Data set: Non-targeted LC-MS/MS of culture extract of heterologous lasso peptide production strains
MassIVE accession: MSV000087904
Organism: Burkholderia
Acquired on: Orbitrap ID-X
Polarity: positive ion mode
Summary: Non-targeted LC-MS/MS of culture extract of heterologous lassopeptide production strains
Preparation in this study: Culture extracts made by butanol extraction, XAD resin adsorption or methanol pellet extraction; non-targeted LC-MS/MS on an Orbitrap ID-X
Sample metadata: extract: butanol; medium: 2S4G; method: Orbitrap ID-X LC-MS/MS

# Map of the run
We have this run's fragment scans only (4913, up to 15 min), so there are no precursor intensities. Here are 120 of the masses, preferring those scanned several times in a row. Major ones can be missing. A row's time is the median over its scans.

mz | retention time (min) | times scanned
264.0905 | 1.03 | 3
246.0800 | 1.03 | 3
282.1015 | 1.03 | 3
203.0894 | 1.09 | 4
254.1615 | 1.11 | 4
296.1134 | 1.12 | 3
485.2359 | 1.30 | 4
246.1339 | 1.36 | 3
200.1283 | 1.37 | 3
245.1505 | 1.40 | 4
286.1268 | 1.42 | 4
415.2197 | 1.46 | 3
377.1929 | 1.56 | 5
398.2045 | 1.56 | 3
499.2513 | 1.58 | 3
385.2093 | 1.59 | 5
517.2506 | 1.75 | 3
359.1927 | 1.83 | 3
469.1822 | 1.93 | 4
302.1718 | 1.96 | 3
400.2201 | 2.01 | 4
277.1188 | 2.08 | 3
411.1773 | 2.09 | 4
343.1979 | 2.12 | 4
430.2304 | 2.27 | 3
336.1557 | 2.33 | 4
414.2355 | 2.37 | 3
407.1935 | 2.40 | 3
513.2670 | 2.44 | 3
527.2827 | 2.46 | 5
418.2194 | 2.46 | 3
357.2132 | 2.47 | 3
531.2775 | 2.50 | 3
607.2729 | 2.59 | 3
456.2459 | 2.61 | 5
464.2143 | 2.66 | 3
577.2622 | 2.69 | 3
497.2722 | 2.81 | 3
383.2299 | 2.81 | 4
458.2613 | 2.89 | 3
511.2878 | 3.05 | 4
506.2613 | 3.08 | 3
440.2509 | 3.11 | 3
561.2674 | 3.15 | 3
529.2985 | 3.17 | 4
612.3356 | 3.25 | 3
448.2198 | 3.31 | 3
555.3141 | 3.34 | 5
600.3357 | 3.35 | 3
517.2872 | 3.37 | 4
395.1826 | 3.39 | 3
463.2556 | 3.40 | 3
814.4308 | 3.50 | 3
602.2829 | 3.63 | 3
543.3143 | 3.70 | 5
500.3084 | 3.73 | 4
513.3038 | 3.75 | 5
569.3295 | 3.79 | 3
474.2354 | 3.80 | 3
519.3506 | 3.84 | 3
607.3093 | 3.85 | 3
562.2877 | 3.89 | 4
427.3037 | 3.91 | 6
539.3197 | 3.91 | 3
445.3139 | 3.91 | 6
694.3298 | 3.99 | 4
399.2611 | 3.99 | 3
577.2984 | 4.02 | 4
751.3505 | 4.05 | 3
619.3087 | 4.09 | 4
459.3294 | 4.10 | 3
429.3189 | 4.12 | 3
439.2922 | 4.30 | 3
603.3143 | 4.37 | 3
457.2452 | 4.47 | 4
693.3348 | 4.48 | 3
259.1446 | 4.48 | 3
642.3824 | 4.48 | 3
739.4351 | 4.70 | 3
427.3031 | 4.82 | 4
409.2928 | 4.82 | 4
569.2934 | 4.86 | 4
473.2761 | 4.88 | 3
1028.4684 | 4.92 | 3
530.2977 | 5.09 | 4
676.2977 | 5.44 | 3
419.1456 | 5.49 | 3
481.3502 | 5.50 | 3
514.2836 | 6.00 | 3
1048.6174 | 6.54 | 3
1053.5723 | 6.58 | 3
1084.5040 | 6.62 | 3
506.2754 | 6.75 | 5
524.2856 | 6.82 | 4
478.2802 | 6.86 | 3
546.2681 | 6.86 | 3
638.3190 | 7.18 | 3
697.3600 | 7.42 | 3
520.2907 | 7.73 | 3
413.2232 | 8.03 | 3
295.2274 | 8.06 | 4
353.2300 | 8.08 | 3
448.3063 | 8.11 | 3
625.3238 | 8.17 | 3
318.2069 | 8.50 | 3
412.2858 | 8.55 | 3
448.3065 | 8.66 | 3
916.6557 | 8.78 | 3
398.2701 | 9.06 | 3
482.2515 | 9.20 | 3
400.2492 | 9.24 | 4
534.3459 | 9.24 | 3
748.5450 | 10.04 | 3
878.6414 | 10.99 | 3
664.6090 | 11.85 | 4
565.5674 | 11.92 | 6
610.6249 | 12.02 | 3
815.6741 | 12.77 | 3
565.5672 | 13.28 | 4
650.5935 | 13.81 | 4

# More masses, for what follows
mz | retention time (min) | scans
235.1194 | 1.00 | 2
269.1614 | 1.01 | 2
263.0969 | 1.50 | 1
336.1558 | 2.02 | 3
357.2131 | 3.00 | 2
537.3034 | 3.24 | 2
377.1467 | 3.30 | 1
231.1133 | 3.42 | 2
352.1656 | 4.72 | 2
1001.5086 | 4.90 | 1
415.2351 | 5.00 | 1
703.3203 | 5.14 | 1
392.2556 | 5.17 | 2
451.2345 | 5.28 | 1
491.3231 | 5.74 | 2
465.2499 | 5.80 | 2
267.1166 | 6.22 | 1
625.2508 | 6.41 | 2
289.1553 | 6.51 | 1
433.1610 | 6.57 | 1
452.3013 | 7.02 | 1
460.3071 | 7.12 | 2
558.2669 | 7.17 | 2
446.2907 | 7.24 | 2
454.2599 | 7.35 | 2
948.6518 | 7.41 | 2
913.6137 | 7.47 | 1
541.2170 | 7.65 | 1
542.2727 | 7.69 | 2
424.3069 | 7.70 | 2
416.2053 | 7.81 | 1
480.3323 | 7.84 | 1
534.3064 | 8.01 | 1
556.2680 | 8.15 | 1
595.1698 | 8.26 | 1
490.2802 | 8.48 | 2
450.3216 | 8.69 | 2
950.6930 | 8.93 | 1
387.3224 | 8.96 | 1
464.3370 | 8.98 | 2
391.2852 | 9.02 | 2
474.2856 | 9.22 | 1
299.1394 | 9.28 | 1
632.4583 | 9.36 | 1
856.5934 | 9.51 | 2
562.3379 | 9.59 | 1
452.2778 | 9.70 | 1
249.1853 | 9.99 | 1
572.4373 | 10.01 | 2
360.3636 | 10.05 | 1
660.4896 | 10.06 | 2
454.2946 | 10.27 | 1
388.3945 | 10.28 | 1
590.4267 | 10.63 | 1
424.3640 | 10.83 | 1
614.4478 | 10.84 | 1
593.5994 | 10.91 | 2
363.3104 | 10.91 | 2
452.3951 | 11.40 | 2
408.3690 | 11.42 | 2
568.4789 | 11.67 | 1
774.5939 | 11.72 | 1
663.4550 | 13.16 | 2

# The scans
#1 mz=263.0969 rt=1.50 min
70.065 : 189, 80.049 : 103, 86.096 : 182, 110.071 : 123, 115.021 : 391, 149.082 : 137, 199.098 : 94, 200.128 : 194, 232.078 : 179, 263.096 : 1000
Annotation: Thiochrome, CC1=C(CCO)SC2=Nc3nc(C)ncc3CN21; C12H14N4OS, [M+H]+. No standard was run. Class: Diazines.
Peak formulas, by exact mass: 263.096: C12H15N4OS+ (precursor) | 232.078: C11H12N4S+• | 199.098: C11H11N4+ (CH4OS lost) | 149.082: C7H9N4+ (C5H6OS lost) | 115.021: C5H7OS+ (C7H8N4 lost) | 110.071: C5H8N3+ (C7H7NOS lost) | 80.049: C5H6N+ (C7H9N3OS lost) | 70.065: C4H8N+ (C8H7N3OS lost)
Chance of each structure for C12H14N4OS [M+H]+: Thiochrome, CC1=C(CCO)SC2=Nc3nc(C)ncc3CN21, p=100% | not listed, p=0%

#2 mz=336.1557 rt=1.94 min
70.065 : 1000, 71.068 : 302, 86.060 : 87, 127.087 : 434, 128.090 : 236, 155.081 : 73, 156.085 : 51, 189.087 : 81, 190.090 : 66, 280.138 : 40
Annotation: Tentatively Gly-Pro-Tyr, NCC(=O)N1CCCC1C(=O)NC(Cc1ccc(O)cc1)C(=O)O or a related isomer (C16H21N3O5, [M+H]+).
Peak formulas, by exact mass: 189.087: C7H13N2O4+ (C9H9NO lost) | 155.081: C7H11N2O2+ (C9H11NO3 lost) | 127.087: C6H11N2O+ | 86.060: C4H8NO+ | 70.065: C4H8N+

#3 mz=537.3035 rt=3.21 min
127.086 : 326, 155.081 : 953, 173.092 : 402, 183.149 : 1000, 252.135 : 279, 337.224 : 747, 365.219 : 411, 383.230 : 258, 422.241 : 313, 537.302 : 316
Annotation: Tentatively CCC(C)C(NC(=O)C1CCCN1C(=O)CNC(=O)C1CCCN1)C(=O)NCC(=O)N1CCCC1C(=O)O or a related isomer (C25H40N6O7, [M+H]+). Class: Polypeptides.
Peak formulas, by exact mass: 537.302: C25H41N6O7+ (precursor) | 422.241: C20H32N5O5+ (C5H9NO2 lost) | 383.230: C18H31N4O5+ (C7H10N2O2 lost) | 365.219: C18H29N4O4+ (C7H12N2O3 lost) | 337.224: C17H29N4O3+ | 252.135: C12H18N3O3+ | 183.149: C10H19N2O+ | 173.092: C7H13N2O3+ | 155.081: C7H11N2O2+ | 127.086: C6H11N2O+
Chance of each structure for C25H40N6O7 [M+H]+: CCC(C)C(NC(=O)C1CCCN1C(=O)CNC(=O)C1CCCN1)C(=O)NCC(=O)N1CCCC1C(=O)O, p=29% | CC(C)CC(NC(=O)C1CCCN1C(=O)CNC(=O)C1CCCN1)C(=O)NCC(=O)N1CCCC1C(=O)O (in silico), p=7% | not listed, p=64%

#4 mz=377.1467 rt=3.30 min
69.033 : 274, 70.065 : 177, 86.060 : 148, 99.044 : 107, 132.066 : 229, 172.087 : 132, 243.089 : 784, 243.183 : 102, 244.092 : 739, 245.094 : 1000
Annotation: [M+H]+ of C17H20N4O6, probably Riboflavin, Cc1cc2nc3c(=O)[nH]c(=O)nc-3n(CC(O)C(O)C(O)CO)c2cc1C. Class: Pteridines and derivatives.
Peak formulas, by exact mass: 245.094: C16H11N3+• | 243.089: C12H11N4O2+ (C5H10O4 lost) | 172.087: C10H10N3+ | 132.066: C5H10NO3+ | 99.044: C5H7O2+ | 86.060: C4H8NO+ | 70.065: C4H8N+ | 69.033: C4H5O+
Chance of each structure for C17H20N4O6 [M+H]+: Riboflavin, Cc1cc2nc3c(=O)[nH]c(=O)nc-3n(CC(O)C(O)C(O)CO)c2cc1C, p=71% | Cc1cc2nc3[nH]c(=O)n(CC(O)C(O)C(O)CO)c(=O)c3nc2cc1C, p=10% | Cc1cc2nc(-c3nnco3)c(=O)n(CC(O)C(O)C(O)CO)c2cc1C, p=5% | Cc1cccc2c1nc1c(=O)n(C)c(=O)nc-1n2CC(O)C(O)C(O)CO, p=3% | not listed, p=11%

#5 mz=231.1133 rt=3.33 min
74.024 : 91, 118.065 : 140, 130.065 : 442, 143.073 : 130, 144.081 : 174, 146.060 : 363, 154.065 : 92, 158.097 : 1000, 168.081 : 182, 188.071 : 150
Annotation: [M+H]+, C13H14N2O2, CC1NC(C(=O)O)Cc2c1[nH]c1ccccc21, Tetrahydroharman-3-carboxylic acid [level 2]. (Alkaloids and derivatives / Harmala alkaloids).
Peak formulas, by exact mass: 188.071: C11H10NO2+ (C2H5N lost) | 168.081: C12H10N+ (CH5NO2 lost) | 158.097: C11H12N+ (C2H3NO2 lost) | 154.065: C11H8N+ (C2H7NO2 lost) | 146.060: C9H8NO+ (C4H7NO lost) | 144.081: C10H10N+ (C3H5NO2 lost) | 143.073: C10H9N+• | 130.065: C9H8N+ indolylmethyl (quinolinium) | 118.065: C8H8N+ (C5H7NO2 lost) | 74.024: C2H4NO2+ (C11H11N lost)

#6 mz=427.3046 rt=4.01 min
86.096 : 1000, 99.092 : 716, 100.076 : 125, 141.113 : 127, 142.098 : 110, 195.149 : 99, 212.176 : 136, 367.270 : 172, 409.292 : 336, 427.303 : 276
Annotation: [M+H]+, C20H38N6O4, CC(=O)NC(CC(C)C)C(=O)NC(CC(C)C)C(=O)NC(C=O)CCCN=C(N)N, leupeptin [level 2] Regioisomers cannot be ruled out by MS2. Class: Organic acids and derivatives > Carboxylic acids and derivatives.
Peak formulas, by exact mass: 427.303: C20H39N6O4+ (precursor) | 409.292: C20H37N6O3+ (H2O lost) | 367.270: C19H35N4O3+ (CH4N2O lost) | 212.176: C11H22N3O+ | 195.149: C11H19N2O+ | 142.098: C6H12N3O+ | 141.113: C6H13N4+ | 100.076: C5H10NO+ | 99.092: C5H11N2+ | 86.096: C5H12N+

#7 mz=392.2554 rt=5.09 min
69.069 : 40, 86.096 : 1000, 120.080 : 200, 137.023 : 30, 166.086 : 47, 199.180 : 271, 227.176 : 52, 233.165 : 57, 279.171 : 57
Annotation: Tentatively Leu-Leu-Phe, CC(C)CC(N)C(=O)NC(CC(C)C)C(=O)NC(Cc1ccccc1)C(=O)O or a related isomer (C21H33N3O4, [M+H]+). Class: Polypeptides.
Peak formulas, by exact mass: 279.171: C15H23N2O3+ (C6H11NO lost) | 233.165: C14H21N2O+ (C7H13NO3 lost) | 227.176: C12H23N2O2+ (C9H11NO2 lost) | 199.180: C11H23N2O+ (C10H11NO3 lost) | 166.086: C9H12NO2+ | 120.080: C8H10N+ | 86.096: C5H12N+ | 69.069: C5H9+
Chance of each structure for C21H33N3O4 [M+H]+: Leu-Leu-Phe, CC(C)CC(N)C(=O)NC(CC(C)C)C(=O)NC(Cc1ccccc1)C(=O)O, p=21% | Ile-Leu-Phe, CCC(C)C(N)C(=O)NC(CC(C)C)C(=O)NC(Cc1ccccc1)C(=O)O, p=5% | Leu-Ile-Phe, CCC(C)C(NC(=O)C(N)CC(C)C)C(=O)NC(Cc1ccccc1)C(=O)O, p=5% | Ile-Ile-Phe, CCC(C)C(N)C(=O)NC(C(=O)NC(Cc1ccccc1)C(=O)O)C(C)CC, p=4% | not listed, p=65%

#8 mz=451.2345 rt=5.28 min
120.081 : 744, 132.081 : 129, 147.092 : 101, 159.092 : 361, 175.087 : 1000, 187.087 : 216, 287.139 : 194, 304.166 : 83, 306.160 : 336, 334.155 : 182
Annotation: Tentatively CC(C)C(NC(=O)C(Cc1c[nH]c2ccccc12)NC(=O)C(N)Cc1ccccc1)C(=O)O or a related isomer (C25H30N4O4, [M+H]+).
Peak formulas, by exact mass: 334.155: C20H20N3O2+ (C5H11NO2 lost) | 306.160: C19H20N3O+ (C6H11NO3 lost) | 304.166: C16H22N3O3+ (C9H9NO lost) | 287.139: C16H19N2O3+ (C9H12N2O lost) | 187.087: C11H11N2O+ | 175.087: C10H11N2O+ | 159.092: C10H11N2+ | 147.092: C9H11N2+ | 132.081: C9H10N+ | 120.081: C8H10N+

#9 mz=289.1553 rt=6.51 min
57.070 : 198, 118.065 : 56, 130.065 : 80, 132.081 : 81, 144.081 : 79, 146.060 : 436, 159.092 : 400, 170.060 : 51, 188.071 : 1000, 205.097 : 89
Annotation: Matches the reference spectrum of Trp-C5:0. Formula C16H20N2O3, ion [M+H]+, structure CCCCC(=O)NC(Cc1c[nH]c2ccccc12)C(=O)O.
Peak formulas, by exact mass: 205.097: C11H13N2O2+ (C5H8O lost) | 188.071: C11H10NO2+ (C5H11NO lost) | 170.060: C11H8NO+ (C5H13NO2 lost) | 159.092: C10H11N2+ tryptophan immonium | 146.060: C9H8NO+ (C7H13NO2 lost) | 144.081: C10H10N+ (C6H11NO3 lost) | 132.081: C9H10N+ (C7H11NO3 lost) | 130.065: C9H8N+ indolylmethyl (quinolinium) | 118.065: C8H8N+ (C8H13NO3 lost) | 57.070: C4H9+

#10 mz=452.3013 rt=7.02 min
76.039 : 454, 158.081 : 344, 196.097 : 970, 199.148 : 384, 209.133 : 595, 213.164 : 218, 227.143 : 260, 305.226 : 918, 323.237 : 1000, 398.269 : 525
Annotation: Tentatively CC(CC(=O)NCC(=O)O)C1CCC2C3C(O)CC4CC(O)CCC4(C)C3CC(O)C12C or a related isomer (C25H41NO6, [M+H]+). Class: Steroids and steroid derivatives.
Peak formulas, by exact mass: 398.269: C25H36NO3+ (3 H2O lost) | 323.237: C23H31O+ | 305.226: C23H29+ | 227.143: C16H19O+ | 213.164: C16H21+ | 209.133: C16H17+ | 199.148: C15H19+ | 196.097: C10H14NO3+ | 158.081: C7H12NO3+ | 76.039: C2H6NO2+
Chance of each structure for C25H41NO6 [M+H]+: CC(CC(=O)NCC(=O)O)C1CCC2C3C(O)CC4CC(O)CCC4(C)C3CC(O)C12C, p=10% | not listed, p=90%

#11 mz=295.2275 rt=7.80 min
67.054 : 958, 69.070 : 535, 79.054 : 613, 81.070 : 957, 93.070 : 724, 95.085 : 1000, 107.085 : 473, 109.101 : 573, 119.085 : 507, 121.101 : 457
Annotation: [M+H]+ of C18H30O3. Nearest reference: FA 18:3;O; the fit is partial. Belongs to fatty acid.
Peak formulas, by exact mass: 121.101: C9H13+ (C9H18O3 lost) | 119.085: C9H11+ (C9H20O3 lost) | 109.101: C8H13+ (C10H18O3 lost) | 107.085: C8H11+ (C10H20O3 lost) | 95.085: C7H11+ | 93.070: C7H9+ | 81.070: C6H9+ | 79.054: C6H7+ | 69.070: C5H9+ | 67.054: C5H7+

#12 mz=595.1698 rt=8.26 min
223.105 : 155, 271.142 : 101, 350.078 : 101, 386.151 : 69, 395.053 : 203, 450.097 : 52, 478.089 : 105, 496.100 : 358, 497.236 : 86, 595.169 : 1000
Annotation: Tentatively CC=C1NC(=O)C2CSSSCCC=CC(CC(=O)NC(C(C)C)C(=O)N2)OC(=O)C(C(C)C)NC1=O or a related isomer (C24H36N4O6S3, [M+Na]+). Another ion of the same compound would help confirm this.
Peak formulas, by exact mass: 595.169: C24H36N4NaO6S3+ (precursor) | 496.100: C19H27N3NaO5S3+ (C5H9NO lost) | 478.089: C19H25N3NaO4S3+ (C5H11NO2 lost) | 395.053: C15H20N2NaO3S3+ | 386.151: C18H25N3NaO3S+ | 271.142: C14H20N2NaO2+

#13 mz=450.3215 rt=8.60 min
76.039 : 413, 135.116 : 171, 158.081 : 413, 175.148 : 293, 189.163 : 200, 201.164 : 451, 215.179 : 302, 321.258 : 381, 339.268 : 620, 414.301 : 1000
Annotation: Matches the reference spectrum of Glycoursodeoxycholic acid. Formula C26H43NO5, ion [M+H]+, structure CC(CCC(=O)NCC(=O)O)C1CCC2C3C(O)CC4CC(O)CCC4(C)C3CCC12C. Belongs to Lipids and lipid-like molecules / Steroids and steroid derivatives.
Peak formulas, by exact mass: 414.301: C26H40NO3+ (2 H2O lost) | 339.268: C24H35O+ | 321.258: C24H33+ | 215.179: C16H23+ | 201.164: C15H21+ | 189.163: C14H21+ | 175.148: C13H19+ | 158.081: C7H12NO3+ | 135.116: C10H15+ | 76.039: C2H6NO2+

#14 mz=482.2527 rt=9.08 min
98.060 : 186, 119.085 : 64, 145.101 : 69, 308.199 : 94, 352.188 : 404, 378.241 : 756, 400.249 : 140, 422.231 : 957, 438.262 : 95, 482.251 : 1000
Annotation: Tentatively Spliceostatin E, CC(=O)OC(C)C=CC(=O)NC1CC(C)C(CC=C(C)C=CC2CC(C)=CC(=O)O2)OC1C (C26H37NO6, [M+Na]+).
Peak formulas, by exact mass: 482.251: C26H37NNaO6+ (precursor) | 438.262: C25H37NNaO4+ (CO2 lost) | 422.231: C24H33NNaO4+ (C2H4O2 lost) | 400.249: C24H34NO4+ (C2H3NaO2 lost) | 378.241: C23H33NNaO2+ (C3H4O4 lost) | 352.188: C20H27NNaO3+ (C6H10O3 lost) | 308.199: C19H27NNaO+ (C7H10O5 lost) | 145.101: C11H13+ | 119.085: C9H11+ | 98.060: C5H8NO+
Chance of each structure for C26H37NO6 [M+Na]+: Spliceostatin E, CC(=O)OC(C)C=CC(=O)NC1CC(C)C(CC=C(C)C=CC2CC(C)=CC(=O)O2)OC1C, p=65% | not listed, p=35%

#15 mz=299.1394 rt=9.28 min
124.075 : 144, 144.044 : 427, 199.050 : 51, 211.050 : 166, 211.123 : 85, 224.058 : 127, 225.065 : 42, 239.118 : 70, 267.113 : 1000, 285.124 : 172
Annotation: Tentatively COC(=O)c1nc(CC(C)C)oc1-c1c[nH]c2ccccc12 (C17H18N2O3, [M+H]+). Class: Indoles and derivatives.
Peak formulas, by exact mass: 285.124: C16H17N2O3+ (CH2 lost) | 267.113: C16H15N2O2+ (CH4O lost) | 239.118: C15H15N2O+ (C2H4O2 lost) | 225.065: C13H9N2O2+ (C4H10O lost) | 224.058: C13H8N2O2+• | 211.123: C14H15N2+ (C3H4O3 lost) | 211.050: C12H7N2O2+ (C5H12O lost) | 199.050: C11H7N2O2+ (C6H12O lost) | 144.044: C9H6NO+ (C8H13NO2 lost) | 124.075: C7H10NO+ (C10H9NO2 lost)
Chance of each structure for C17H18N2O3 [M+H]+: COC(=O)c1nc(CC(C)C)oc1-c1c[nH]c2ccccc12, p=59% | not listed, p=41%

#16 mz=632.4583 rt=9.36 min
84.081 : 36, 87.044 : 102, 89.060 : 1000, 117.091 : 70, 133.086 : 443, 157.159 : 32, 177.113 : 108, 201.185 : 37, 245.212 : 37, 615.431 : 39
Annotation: Tentatively CCCCCCCCOCCOCCOCCOCCOCCOCCOCCOCCOCCOCCOCCO (C30H62O12, [M+NH4]+). Class: Organooxygen compounds.
Peak formulas, by exact mass: 177.113: C8H17O4+ | 133.086: C6H13O3+ | 117.091: C6H13O2+ | 89.060: C4H9O2+ | 87.044: C4H7O2+
Chance of each structure for C30H62O12 [M+NH4]+: CCCCCCCCOCCOCCOCCOCCOCCOCCOCCOCCOCCOCCOCCO, p=60% | not listed, p=40%

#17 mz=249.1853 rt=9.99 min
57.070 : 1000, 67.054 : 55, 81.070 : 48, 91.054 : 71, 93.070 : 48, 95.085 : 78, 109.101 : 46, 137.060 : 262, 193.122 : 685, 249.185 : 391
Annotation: [M+H]+ of C16H24O2, probably 3',5'-Bis(tert-butyl)-4'-hydroxyacetophenone, CC(=O)c1cc(C(C)(C)C)c(O)c(C(C)(C)C)c1.
Peak formulas, by exact mass: 249.185: C16H25O2+ (precursor) | 193.122: C12H17O2+ (C4H8 lost) | 137.060: C8H9O2+ (C8H16 lost) | 109.101: C8H13+ (C8H12O2 lost) | 95.085: C7H11+ (C9H14O2 lost) | 93.070: C7H9+ (C9H16O2 lost) | 91.054: C7H7+ (C9H18O2 lost) | 81.070: C6H9+ (C10H16O2 lost) | 67.054: C5H7+ (C11H18O2 lost) | 57.070: C4H9+ (C12H16O2 lost)
Chance of each structure for C16H24O2 [M+H]+: 3',5'-Bis(tert-butyl)-4'-hydroxyacetophenone, CC(=O)c1cc(C(C)(C)C)c(O)c(C(C)(C)C)c1, p=73% | 1-(3,5-ditert-butyl-2-hydroxyphenyl)ethanone, CC(=O)c1cc(C(C)(C)C)cc(C(C)(C)C)c1O, p=3% | 7-tert-butyl-2,2,8-trimethyl-3,4-dihydrochromen-6-ol, Cc1c2c(cc(O)c1C(C)(C)C)CCC(C)(C)O2, p=3% | not listed, p=21%

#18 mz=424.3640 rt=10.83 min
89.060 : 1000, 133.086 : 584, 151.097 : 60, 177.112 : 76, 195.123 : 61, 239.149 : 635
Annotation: Likely Laureth-5, CCCCCCCCCCCCOCCOCCOCCOCCOCCO or a close isomer (C22H46O6, [M+NH4]+). Class: Organooxygen compounds.
Peak formulas, by exact mass: 239.149: C10H23O6+ (C12H27N lost) | 195.123: C8H19O5+ | 151.097: C6H15O4+
Chance of each structure for C22H46O6 [M+NH4]+: Laureth-5, CCCCCCCCCCCCOCCOCCOCCOCCOCCO, p=27% | CCCCCCCCCCC(C)OCCOCCOCCOCCOCCO, p=17% | CCCCCCCCCC(CC)OCCOCCOCCOCCOCCO, p=9% | CCCCCCCC(CCCC)OCCOCCOCCOCCOCCO, p=4% | not listed, p=43%

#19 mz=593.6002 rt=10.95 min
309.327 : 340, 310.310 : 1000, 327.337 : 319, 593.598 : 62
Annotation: Likely CCCCCCCCCCCCCCCCCC(=O)NCCNC(=O)CCCCCCCCCCCCCCCCC or a close isomer (C38H76N2O2, [M+H]+). Class: Fatty Acyls.
Peak formulas, by exact mass: 593.598: C38H77N2O2+ (precursor) | 327.337: C20H43N2O+ | 310.310: C20H40NO+ | 309.327: C20H41N2+

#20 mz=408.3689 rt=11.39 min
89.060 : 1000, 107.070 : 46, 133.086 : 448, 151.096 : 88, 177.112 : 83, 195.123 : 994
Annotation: Tentatively 2-[2-[2-(2-tetradecoxyethoxy)ethoxy]ethoxy]ethanol, CCCCCCCCCCCCCCOCCOCCOCCOCCO or a related isomer (C22H46O5, [M+NH4]+). Class: Organooxygen compounds.
Peak formulas, by exact mass: 195.123: C8H19O5+ | 151.096: C6H15O4+ | 107.070: C4H11O3+

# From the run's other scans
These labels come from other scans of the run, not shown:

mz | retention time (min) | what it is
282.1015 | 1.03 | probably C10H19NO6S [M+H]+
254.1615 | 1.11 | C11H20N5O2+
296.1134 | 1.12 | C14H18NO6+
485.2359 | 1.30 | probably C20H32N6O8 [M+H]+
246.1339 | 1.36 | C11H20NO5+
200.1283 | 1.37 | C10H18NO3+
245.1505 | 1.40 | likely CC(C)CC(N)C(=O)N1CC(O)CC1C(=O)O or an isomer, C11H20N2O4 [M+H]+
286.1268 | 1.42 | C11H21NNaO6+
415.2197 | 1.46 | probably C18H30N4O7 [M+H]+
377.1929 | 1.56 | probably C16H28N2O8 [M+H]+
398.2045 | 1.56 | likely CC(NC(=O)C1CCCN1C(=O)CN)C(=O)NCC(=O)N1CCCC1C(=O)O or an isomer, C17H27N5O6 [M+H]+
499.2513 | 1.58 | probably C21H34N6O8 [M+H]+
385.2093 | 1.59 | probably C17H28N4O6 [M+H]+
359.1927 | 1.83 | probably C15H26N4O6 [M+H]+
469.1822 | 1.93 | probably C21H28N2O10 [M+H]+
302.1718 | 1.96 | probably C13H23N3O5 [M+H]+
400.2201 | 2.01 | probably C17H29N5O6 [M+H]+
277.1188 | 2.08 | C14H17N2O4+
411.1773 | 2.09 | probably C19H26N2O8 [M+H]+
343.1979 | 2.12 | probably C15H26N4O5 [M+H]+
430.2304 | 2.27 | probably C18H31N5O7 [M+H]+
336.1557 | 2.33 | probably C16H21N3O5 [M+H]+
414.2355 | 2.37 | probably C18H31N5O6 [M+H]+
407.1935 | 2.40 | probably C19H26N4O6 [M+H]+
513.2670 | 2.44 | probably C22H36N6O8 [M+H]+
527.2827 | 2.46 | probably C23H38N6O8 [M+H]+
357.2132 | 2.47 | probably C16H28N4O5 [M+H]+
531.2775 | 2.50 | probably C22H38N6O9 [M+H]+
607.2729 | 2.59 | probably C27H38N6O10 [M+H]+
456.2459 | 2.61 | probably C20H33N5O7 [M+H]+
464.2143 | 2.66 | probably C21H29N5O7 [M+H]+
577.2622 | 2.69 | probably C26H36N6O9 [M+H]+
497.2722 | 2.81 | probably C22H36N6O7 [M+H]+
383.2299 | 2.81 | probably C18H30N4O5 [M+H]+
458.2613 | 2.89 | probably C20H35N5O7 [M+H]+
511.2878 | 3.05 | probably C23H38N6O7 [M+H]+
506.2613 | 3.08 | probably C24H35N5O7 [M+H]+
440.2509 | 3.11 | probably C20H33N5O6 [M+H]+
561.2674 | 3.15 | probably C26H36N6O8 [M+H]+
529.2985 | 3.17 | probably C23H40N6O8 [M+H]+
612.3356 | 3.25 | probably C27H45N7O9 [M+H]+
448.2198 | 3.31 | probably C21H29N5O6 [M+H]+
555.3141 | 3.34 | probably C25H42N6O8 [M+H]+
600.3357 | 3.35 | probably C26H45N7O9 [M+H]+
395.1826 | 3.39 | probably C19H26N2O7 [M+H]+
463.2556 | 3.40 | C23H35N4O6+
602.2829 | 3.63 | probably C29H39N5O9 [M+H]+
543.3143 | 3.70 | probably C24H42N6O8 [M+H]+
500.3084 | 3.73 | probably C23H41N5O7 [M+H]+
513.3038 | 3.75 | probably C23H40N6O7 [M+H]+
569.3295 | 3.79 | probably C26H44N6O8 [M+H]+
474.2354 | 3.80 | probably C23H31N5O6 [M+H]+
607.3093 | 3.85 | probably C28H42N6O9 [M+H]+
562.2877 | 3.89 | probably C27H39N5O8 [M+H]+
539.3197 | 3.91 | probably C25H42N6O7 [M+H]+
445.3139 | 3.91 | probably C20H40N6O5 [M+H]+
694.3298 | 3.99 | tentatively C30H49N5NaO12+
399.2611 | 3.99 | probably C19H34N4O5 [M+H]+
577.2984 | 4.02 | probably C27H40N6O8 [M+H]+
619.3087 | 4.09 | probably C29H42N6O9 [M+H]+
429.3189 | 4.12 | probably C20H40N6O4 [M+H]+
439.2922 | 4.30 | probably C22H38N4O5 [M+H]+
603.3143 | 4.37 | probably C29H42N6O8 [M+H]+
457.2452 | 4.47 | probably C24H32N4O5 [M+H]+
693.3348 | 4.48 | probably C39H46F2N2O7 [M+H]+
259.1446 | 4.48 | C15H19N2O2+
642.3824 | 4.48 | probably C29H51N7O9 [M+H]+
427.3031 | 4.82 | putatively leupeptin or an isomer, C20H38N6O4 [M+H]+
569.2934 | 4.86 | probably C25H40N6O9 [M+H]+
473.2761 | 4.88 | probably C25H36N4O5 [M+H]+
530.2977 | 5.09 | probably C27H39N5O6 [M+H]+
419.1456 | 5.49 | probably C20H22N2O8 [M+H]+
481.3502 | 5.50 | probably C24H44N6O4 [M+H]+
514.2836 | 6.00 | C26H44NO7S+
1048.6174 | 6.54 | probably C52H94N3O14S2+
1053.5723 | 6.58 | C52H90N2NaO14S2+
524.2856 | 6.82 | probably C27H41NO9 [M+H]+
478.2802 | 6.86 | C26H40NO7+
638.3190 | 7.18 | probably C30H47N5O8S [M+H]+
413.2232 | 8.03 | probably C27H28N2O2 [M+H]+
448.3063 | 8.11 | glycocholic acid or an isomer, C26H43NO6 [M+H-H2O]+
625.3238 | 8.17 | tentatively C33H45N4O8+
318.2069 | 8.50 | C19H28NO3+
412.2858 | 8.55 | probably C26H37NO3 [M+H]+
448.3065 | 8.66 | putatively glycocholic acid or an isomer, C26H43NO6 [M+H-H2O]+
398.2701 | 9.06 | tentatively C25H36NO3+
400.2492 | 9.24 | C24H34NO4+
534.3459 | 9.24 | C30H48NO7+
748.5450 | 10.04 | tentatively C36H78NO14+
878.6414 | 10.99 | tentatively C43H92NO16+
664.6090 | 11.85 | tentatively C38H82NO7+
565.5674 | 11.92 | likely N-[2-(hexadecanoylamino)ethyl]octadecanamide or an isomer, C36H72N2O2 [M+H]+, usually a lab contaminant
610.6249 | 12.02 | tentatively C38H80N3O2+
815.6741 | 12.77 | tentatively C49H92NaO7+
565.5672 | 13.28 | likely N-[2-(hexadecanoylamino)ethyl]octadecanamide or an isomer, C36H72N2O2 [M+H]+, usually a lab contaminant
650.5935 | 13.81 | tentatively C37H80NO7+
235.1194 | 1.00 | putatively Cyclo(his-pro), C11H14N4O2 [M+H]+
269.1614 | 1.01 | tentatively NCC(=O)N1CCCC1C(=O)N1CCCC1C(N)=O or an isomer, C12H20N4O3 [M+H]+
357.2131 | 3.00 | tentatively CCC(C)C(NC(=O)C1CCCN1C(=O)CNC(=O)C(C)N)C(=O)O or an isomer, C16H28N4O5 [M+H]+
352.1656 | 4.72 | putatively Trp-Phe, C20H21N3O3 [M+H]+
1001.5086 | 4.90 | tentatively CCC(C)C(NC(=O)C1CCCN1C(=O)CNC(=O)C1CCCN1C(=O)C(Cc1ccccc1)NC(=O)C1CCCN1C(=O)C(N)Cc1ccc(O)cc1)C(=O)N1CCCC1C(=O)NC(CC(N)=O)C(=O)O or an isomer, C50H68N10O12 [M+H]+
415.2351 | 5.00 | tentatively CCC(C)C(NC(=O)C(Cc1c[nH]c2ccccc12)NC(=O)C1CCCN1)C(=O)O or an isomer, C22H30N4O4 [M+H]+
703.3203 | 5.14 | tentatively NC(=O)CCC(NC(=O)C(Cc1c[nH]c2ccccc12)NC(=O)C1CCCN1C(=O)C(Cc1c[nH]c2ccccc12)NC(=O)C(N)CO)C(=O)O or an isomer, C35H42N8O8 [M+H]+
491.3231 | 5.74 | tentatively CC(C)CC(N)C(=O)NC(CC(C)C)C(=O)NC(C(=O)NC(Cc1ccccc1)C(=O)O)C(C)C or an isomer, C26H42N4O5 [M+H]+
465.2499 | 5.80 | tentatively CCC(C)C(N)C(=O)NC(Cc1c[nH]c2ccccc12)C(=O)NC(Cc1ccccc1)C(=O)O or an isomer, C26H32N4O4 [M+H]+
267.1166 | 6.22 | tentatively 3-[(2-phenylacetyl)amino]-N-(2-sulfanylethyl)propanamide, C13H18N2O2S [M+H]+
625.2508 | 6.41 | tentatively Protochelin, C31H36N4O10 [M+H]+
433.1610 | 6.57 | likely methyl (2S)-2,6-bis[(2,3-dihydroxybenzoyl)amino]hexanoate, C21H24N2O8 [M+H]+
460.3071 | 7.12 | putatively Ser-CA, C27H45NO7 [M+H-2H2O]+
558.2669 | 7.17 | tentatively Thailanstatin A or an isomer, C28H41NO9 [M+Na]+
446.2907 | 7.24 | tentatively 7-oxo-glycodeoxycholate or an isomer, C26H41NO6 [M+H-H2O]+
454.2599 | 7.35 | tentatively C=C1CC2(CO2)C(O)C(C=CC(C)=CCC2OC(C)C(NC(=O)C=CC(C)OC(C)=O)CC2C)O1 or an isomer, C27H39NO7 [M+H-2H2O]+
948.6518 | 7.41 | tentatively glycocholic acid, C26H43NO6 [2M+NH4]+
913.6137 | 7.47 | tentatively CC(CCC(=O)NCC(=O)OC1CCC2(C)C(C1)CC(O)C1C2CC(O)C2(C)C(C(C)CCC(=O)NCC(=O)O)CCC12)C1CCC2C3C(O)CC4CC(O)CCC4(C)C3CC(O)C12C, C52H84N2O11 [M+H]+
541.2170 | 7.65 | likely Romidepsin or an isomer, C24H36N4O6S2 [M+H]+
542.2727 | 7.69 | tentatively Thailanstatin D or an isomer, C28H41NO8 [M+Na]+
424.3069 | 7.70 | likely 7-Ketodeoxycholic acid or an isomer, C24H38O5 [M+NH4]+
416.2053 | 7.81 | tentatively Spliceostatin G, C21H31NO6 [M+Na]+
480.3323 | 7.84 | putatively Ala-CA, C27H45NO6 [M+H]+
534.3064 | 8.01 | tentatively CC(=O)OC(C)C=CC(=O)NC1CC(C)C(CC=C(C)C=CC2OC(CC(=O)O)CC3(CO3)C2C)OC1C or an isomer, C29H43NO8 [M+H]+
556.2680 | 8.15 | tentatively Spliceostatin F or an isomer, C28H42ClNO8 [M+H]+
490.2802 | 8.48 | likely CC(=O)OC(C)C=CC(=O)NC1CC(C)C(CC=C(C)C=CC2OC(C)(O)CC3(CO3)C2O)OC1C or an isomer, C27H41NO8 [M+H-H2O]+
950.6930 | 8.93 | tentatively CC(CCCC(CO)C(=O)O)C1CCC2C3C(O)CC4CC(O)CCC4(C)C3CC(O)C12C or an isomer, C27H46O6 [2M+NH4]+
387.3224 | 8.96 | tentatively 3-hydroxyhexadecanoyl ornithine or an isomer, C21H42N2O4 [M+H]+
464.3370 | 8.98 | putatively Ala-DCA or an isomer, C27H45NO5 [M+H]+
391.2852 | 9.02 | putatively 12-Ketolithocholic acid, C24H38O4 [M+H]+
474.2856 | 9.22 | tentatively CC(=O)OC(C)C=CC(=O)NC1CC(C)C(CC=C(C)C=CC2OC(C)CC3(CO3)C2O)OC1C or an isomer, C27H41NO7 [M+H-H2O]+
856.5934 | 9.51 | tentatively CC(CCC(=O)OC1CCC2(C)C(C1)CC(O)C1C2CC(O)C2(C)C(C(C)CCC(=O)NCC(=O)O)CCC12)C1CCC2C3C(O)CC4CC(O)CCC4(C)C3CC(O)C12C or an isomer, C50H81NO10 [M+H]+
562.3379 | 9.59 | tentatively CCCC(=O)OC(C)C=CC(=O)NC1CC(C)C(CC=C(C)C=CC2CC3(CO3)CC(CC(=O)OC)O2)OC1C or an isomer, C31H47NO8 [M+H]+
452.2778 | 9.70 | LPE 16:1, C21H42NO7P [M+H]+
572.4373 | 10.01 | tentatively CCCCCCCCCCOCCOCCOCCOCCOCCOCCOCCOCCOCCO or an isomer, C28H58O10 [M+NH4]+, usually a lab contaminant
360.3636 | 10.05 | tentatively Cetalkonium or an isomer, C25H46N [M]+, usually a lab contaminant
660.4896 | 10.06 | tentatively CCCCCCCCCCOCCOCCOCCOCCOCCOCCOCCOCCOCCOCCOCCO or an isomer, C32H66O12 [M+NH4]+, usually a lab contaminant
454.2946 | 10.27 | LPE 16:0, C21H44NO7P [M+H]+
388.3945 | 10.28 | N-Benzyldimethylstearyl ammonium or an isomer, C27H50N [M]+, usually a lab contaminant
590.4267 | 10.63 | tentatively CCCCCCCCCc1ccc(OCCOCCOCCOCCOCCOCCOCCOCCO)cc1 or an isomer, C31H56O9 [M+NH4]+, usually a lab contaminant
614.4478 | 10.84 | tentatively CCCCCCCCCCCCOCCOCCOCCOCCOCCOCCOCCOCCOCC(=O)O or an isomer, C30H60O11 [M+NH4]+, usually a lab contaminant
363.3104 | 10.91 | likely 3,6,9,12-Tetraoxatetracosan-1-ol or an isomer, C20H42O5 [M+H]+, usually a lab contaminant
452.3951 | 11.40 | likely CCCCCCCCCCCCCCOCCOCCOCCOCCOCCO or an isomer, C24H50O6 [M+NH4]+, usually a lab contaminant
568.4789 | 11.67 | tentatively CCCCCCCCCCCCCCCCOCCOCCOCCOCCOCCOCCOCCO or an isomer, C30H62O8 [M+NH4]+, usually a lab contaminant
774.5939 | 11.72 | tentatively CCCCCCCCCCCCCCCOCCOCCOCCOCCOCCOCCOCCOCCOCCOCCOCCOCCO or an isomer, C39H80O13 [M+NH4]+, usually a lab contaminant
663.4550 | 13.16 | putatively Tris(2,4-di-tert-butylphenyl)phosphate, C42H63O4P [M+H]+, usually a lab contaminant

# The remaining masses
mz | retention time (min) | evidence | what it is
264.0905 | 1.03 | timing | probably [M+H-H2O]+ of the molecule that gives 282.1015 (C10H19NO6S)
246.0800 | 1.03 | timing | probably [M+H-2H2O]+ of the molecule that gives 282.1015 (C10H19NO6S)
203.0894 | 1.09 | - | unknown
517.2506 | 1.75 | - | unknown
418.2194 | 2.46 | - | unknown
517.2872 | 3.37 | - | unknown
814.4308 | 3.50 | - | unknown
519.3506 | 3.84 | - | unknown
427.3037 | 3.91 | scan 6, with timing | putatively leupeptin or an isomer, C20H38N6O4 [M+H]+, though it may just be [M+H-H2O]+ of the molecule that gives 445.3139 (C20H40N6O5)
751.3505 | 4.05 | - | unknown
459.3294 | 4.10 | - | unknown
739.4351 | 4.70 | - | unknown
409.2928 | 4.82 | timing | probably [M+H-H2O]+ of the molecule that gives 427.3031 (putatively leupeptin or an isomer)
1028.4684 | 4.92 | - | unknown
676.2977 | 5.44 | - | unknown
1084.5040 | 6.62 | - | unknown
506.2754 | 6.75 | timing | probably [M+H-H2O]+ of the molecule that gives 524.2856 (C27H41NO9)
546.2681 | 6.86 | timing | probably [M+Na]+ of the molecule that gives 524.2856 (C27H41NO9)
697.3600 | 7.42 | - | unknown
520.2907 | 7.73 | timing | probably [M+H]+ of the molecule that gives 542.2727 (tentatively Thailanstatin D or an isomer)
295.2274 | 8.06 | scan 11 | tentatively FA 18:3;O or an isomer, C18H30O3 [M+H]+
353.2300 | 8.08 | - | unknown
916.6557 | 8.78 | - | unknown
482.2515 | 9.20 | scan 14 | tentatively Spliceostatin E, C26H37NO6 [M+Na]+
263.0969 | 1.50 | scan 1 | Thiochrome, C12H14N4OS [M+H]+
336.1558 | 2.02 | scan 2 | tentatively Gly-Pro-Tyr or an isomer, C16H21N3O5 [M+H]+
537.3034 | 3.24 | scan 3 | tentatively CCC(C)C(NC(=O)C1CCCN1C(=O)CNC(=O)C1CCCN1)C(=O)NCC(=O)N1CCCC1C(=O)O or an isomer, C25H40N6O7 [M+H]+
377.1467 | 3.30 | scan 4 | likely Riboflavin, C17H20N4O6 [M+H]+
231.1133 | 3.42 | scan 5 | putatively Tetrahydroharman-3-carboxylic acid, C13H14N2O2 [M+H]+
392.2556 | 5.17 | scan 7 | tentatively Leu-Leu-Phe or an isomer, C21H33N3O4 [M+H]+
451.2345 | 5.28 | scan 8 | tentatively CC(C)C(NC(=O)C(Cc1c[nH]c2ccccc12)NC(=O)C(N)Cc1ccccc1)C(=O)O or an isomer, C25H30N4O4 [M+H]+
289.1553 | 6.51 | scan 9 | putatively Trp-C5:0, C16H20N2O3 [M+H]+
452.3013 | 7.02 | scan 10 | tentatively CC(CC(=O)NCC(=O)O)C1CCC2C3C(O)CC4CC(O)CCC4(C)C3CC(O)C12C or an isomer, C25H41NO6 [M+H]+
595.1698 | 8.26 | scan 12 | tentatively CC=C1NC(=O)C2CSSSCCC=CC(CC(=O)NC(C(C)C)C(=O)N2)OC(=O)C(C(C)C)NC1=O or an isomer, C24H36N4O6S3 [M+Na]+
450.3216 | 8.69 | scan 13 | putatively Glycoursodeoxycholic acid, C26H43NO5 [M+H]+
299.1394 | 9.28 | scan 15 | tentatively COC(=O)c1nc(CC(C)C)oc1-c1c[nH]c2ccccc12, C17H18N2O3 [M+H]+
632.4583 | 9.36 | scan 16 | tentatively CCCCCCCCOCCOCCOCCOCCOCCOCCOCCOCCOCCOCCOCCO, C30H62O12 [M+NH4]+, usually a lab contaminant
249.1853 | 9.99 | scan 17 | likely 3',5'-Bis(tert-butyl)-4'-hydroxyacetophenone, C16H24O2 [M+H]+, usually a lab contaminant
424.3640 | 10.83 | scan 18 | likely Laureth-5 or an isomer, C22H46O6 [M+NH4]+, usually a lab contaminant
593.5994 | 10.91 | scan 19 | likely CCCCCCCCCCCCCCCCCC(=O)NCCNC(=O)CCCCCCCCCCCCCCCCC or an isomer, C38H76N2O2 [M+H]+, usually a lab contaminant
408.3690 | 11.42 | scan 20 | tentatively 2-[2-[2-(2-tetradecoxyethoxy)ethoxy]ethoxy]ethanol or an isomer, C22H46O5 [M+NH4]+, usually a lab contaminant

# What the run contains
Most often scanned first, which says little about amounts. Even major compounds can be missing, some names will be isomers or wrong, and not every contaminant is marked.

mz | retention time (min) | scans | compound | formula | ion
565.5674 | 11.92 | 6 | likely N-[2-(hexadecanoylamino)ethyl]octadecanamide or an isomer, usually a lab contaminant | C36H72N2O2 | [M+H]+
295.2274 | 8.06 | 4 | tentatively FA 18:3;O or an isomer | C18H30O3 | [M+H]+
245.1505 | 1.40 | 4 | likely CC(C)CC(N)C(=O)N1CC(O)CC1C(=O)O or an isomer | C11H20N2O4 | [M+H]+
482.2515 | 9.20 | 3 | tentatively Spliceostatin E | C26H37NO6 | [M+Na]+
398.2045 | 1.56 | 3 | likely CC(NC(=O)C1CCCN1C(=O)CN)C(=O)NCC(=O)N1CCCC1C(=O)O or an isomer | C17H27N5O6 | [M+H]+
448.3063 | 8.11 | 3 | glycocholic acid or an isomer | C26H43NO6 | [M+H-H2O]+
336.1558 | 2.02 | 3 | tentatively Gly-Pro-Tyr or an isomer | C16H21N3O5 | [M+H]+
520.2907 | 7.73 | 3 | tentatively Thailanstatin D or an isomer | C28H41NO8 | probably [M+H]+
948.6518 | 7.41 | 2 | tentatively glycocholic acid | C26H43NO6 | [2M+NH4]+
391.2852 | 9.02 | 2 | putatively 12-Ketolithocholic acid | C24H38O4 | [M+H]+
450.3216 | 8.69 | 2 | putatively Glycoursodeoxycholic acid | C26H43NO5 | [M+H]+
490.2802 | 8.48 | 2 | likely CC(=O)OC(C)C=CC(=O)NC1CC(C)C(CC=C(C)C=CC2OC(C)(O)CC3(CO3)C2O)OC1C or an isomer | C27H41NO8 | [M+H-H2O]+
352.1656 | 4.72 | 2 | putatively Trp-Phe | C20H21N3O3 | [M+H]+
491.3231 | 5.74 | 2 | tentatively CC(C)CC(N)C(=O)NC(CC(C)C)C(=O)NC(C(=O)NC(Cc1ccccc1)C(=O)O)C(C)C or an isomer | C26H42N4O5 | [M+H]+
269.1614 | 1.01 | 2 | tentatively NCC(=O)N1CCCC1C(=O)N1CCCC1C(N)=O or an isomer | C12H20N4O3 | [M+H]+
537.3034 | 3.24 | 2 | tentatively CCC(C)C(NC(=O)C1CCCN1C(=O)CNC(=O)C1CCCN1)C(=O)NCC(=O)N1CCCC1C(=O)O or an isomer | C25H40N6O7 | [M+H]+
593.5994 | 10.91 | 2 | likely CCCCCCCCCCCCCCCCCC(=O)NCCNC(=O)CCCCCCCCCCCCCCCCC or an isomer, usually a lab contaminant | C38H76N2O2 | [M+H]+
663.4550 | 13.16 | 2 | putatively Tris(2,4-di-tert-butylphenyl)phosphate, usually a lab contaminant | C42H63O4P | [M+H]+
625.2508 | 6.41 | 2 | tentatively Protochelin | C31H36N4O10 | [M+H]+
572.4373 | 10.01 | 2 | tentatively CCCCCCCCCCOCCOCCOCCOCCOCCOCCOCCOCCOCCO or an isomer, usually a lab contaminant | C28H58O10 | [M+NH4]+
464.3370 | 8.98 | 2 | putatively Ala-DCA or an isomer | C27H45NO5 | [M+H]+
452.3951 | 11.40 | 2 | likely CCCCCCCCCCCCCCOCCOCCOCCOCCOCCO or an isomer, usually a lab contaminant | C24H50O6 | [M+NH4]+
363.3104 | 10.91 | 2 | likely 3,6,9,12-Tetraoxatetracosan-1-ol or an isomer, usually a lab contaminant | C20H42O5 | [M+H]+
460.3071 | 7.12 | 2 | putatively Ser-CA | C27H45NO7 | [M+H-2H2O]+
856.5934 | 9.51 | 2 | tentatively CC(CCC(=O)OC1CCC2(C)C(C1)CC(O)C1C2CC(O)C2(C)C(C(C)CCC(=O)NCC(=O)O)CCC12)C1CCC2C3C(O)CC4CC(O)CCC4(C)C3CC(O)C12C or an isomer | C50H81NO10 | [M+H]+
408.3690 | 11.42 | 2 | tentatively 2-[2-[2-(2-tetradecoxyethoxy)ethoxy]ethoxy]ethanol or an isomer, usually a lab contaminant | C22H46O5 | [M+NH4]+
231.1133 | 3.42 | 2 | putatively Tetrahydroharman-3-carboxylic acid | C13H14N2O2 | [M+H]+
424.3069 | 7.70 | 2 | likely 7-Ketodeoxycholic acid or an isomer | C24H38O5 | [M+NH4]+
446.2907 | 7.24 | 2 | tentatively 7-oxo-glycodeoxycholate or an isomer | C26H41NO6 | [M+H-H2O]+
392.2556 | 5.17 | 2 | tentatively Leu-Leu-Phe or an isomer | C21H33N3O4 | [M+H]+
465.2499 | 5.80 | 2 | tentatively CCC(C)C(N)C(=O)NC(Cc1c[nH]c2ccccc12)C(=O)NC(Cc1ccccc1)C(=O)O or an isomer | C26H32N4O4 | [M+H]+
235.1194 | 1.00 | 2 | putatively Cyclo(his-pro) | C11H14N4O2 | [M+H]+
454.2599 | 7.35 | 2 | tentatively C=C1CC2(CO2)C(O)C(C=CC(C)=CCC2OC(C)C(NC(=O)C=CC(C)OC(C)=O)CC2C)O1 or an isomer | C27H39NO7 | [M+H-2H2O]+
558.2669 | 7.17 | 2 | tentatively Thailanstatin A or an isomer | C28H41NO9 | [M+Na]+
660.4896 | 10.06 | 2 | tentatively CCCCCCCCCCOCCOCCOCCOCCOCCOCCOCCOCCOCCOCCOCCO or an isomer, usually a lab contaminant | C32H66O12 | [M+NH4]+
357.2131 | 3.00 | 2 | tentatively CCC(C)C(NC(=O)C1CCCN1C(=O)CNC(=O)C(C)N)C(=O)O or an isomer | C16H28N4O5 | [M+H]+
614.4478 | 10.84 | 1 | tentatively CCCCCCCCCCCCOCCOCCOCCOCCOCCOCCOCCOCCOCC(=O)O or an isomer, usually a lab contaminant | C30H60O11 | [M+NH4]+
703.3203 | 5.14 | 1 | tentatively NC(=O)CCC(NC(=O)C(Cc1c[nH]c2ccccc12)NC(=O)C1CCCN1C(=O)C(Cc1c[nH]c2ccccc12)NC(=O)C(N)CO)C(=O)O or an isomer | C35H42N8O8 | [M+H]+
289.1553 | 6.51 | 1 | putatively Trp-C5:0 | C16H20N2O3 | [M+H]+
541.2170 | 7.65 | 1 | likely Romidepsin or an isomer | C24H36N4O6S2 | [M+H]+
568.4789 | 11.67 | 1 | tentatively CCCCCCCCCCCCCCCCOCCOCCOCCOCCOCCOCCOCCO or an isomer, usually a lab contaminant | C30H62O8 | [M+NH4]+
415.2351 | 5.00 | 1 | tentatively CCC(C)C(NC(=O)C(Cc1c[nH]c2ccccc12)NC(=O)C1CCCN1)C(=O)O or an isomer | C22H30N4O4 | [M+H]+
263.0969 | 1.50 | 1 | Thiochrome | C12H14N4OS | [M+H]+
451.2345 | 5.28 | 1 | tentatively CC(C)C(NC(=O)C(Cc1c[nH]c2ccccc12)NC(=O)C(N)Cc1ccccc1)C(=O)O or an isomer | C25H30N4O4 | [M+H]+
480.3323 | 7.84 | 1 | putatively Ala-CA | C27H45NO6 | [M+H]+
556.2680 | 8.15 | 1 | tentatively Spliceostatin F or an isomer | C28H42ClNO8 | [M+H]+
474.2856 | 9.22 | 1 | tentatively CC(=O)OC(C)C=CC(=O)NC1CC(C)C(CC=C(C)C=CC2OC(C)CC3(CO3)C2O)OC1C or an isomer | C27H41NO7 | [M+H-H2O]+
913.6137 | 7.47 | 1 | tentatively CC(CCC(=O)NCC(=O)OC1CCC2(C)C(C1)CC(O)C1C2CC(O)C2(C)C(C(C)CCC(=O)NCC(=O)O)CCC12)C1CCC2C3C(O)CC4CC(O)CCC4(C)C3CC(O)C12C | C52H84N2O11 | [M+H]+
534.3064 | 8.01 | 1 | tentatively CC(=O)OC(C)C=CC(=O)NC1CC(C)C(CC=C(C)C=CC2OC(CC(=O)O)CC3(CO3)C2C)OC1C or an isomer | C29H43NO8 | [M+H]+
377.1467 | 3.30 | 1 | likely Riboflavin | C17H20N4O6 | [M+H]+
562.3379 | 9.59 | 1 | tentatively CCCC(=O)OC(C)C=CC(=O)NC1CC(C)C(CC=C(C)C=CC2CC3(CO3)CC(CC(=O)OC)O2)OC1C or an isomer | C31H47NO8 | [M+H]+
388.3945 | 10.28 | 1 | N-Benzyldimethylstearyl ammonium or an isomer, usually a lab contaminant | C27H50N | [M]+
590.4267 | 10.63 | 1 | tentatively CCCCCCCCCc1ccc(OCCOCCOCCOCCOCCOCCOCCOCCO)cc1 or an isomer, usually a lab contaminant | C31H56O9 | [M+NH4]+
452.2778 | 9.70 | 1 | LPE 16:1 | C21H42NO7P | [M+H]+
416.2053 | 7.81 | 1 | tentatively Spliceostatin G | C21H31NO6 | [M+Na]+
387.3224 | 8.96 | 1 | tentatively 3-hydroxyhexadecanoyl ornithine or an isomer | C21H42N2O4 | [M+H]+
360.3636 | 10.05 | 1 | tentatively Cetalkonium or an isomer, usually a lab contaminant | C25H46N | [M]+
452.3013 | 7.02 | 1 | tentatively CC(CC(=O)NCC(=O)O)C1CCC2C3C(O)CC4CC(O)CCC4(C)C3CC(O)C12C or an isomer | C25H41NO6 | [M+H]+
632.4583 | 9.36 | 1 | tentatively CCCCCCCCOCCOCCOCCOCCOCCOCCOCCOCCOCCOCCOCCO, usually a lab contaminant | C30H62O12 | [M+NH4]+
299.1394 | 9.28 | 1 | tentatively COC(=O)c1nc(CC(C)C)oc1-c1c[nH]c2ccccc12 | C17H18N2O3 | [M+H]+
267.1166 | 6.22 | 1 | tentatively 3-[(2-phenylacetyl)amino]-N-(2-sulfanylethyl)propanamide | C13H18N2O2S | [M+H]+
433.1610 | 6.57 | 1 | likely methyl (2S)-2,6-bis[(2,3-dihydroxybenzoyl)amino]hexanoate | C21H24N2O8 | [M+H]+
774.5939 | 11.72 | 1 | tentatively CCCCCCCCCCCCCCCOCCOCCOCCOCCOCCOCCOCCOCCOCCOCCOCCOCCO or an isomer, usually a lab contaminant | C39H80O13 | [M+NH4]+
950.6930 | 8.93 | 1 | tentatively CC(CCCC(CO)C(=O)O)C1CCC2C3C(O)CC4CC(O)CCC4(C)C3CC(O)C12C or an isomer | C27H46O6 | [2M+NH4]+
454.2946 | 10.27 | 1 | LPE 16:0 | C21H44NO7P | [M+H]+
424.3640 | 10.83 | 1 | likely Laureth-5 or an isomer, usually a lab contaminant | C22H46O6 | [M+NH4]+
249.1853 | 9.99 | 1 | likely 3',5'-Bis(tert-butyl)-4'-hydroxyacetophenone, usually a lab contaminant | C16H24O2 | [M+H]+
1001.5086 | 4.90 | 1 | tentatively CCC(C)C(NC(=O)C1CCCN1C(=O)CNC(=O)C1CCCN1C(=O)C(Cc1ccccc1)NC(=O)C1CCCN1C(=O)C(N)Cc1ccc(O)cc1)C(=O)N1CCCC1C(=O)NC(CC(N)=O)C(=O)O or an isomer | C50H68N10O12 | [M+H]+
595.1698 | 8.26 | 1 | tentatively CC=C1NC(=O)C2CSSSCCC=CC(CC(=O)NC(C(C)C)C(=O)N2)OC(=O)C(C(C)C)NC1=O or an isomer | C24H36N4O6S3 | [M+Na]+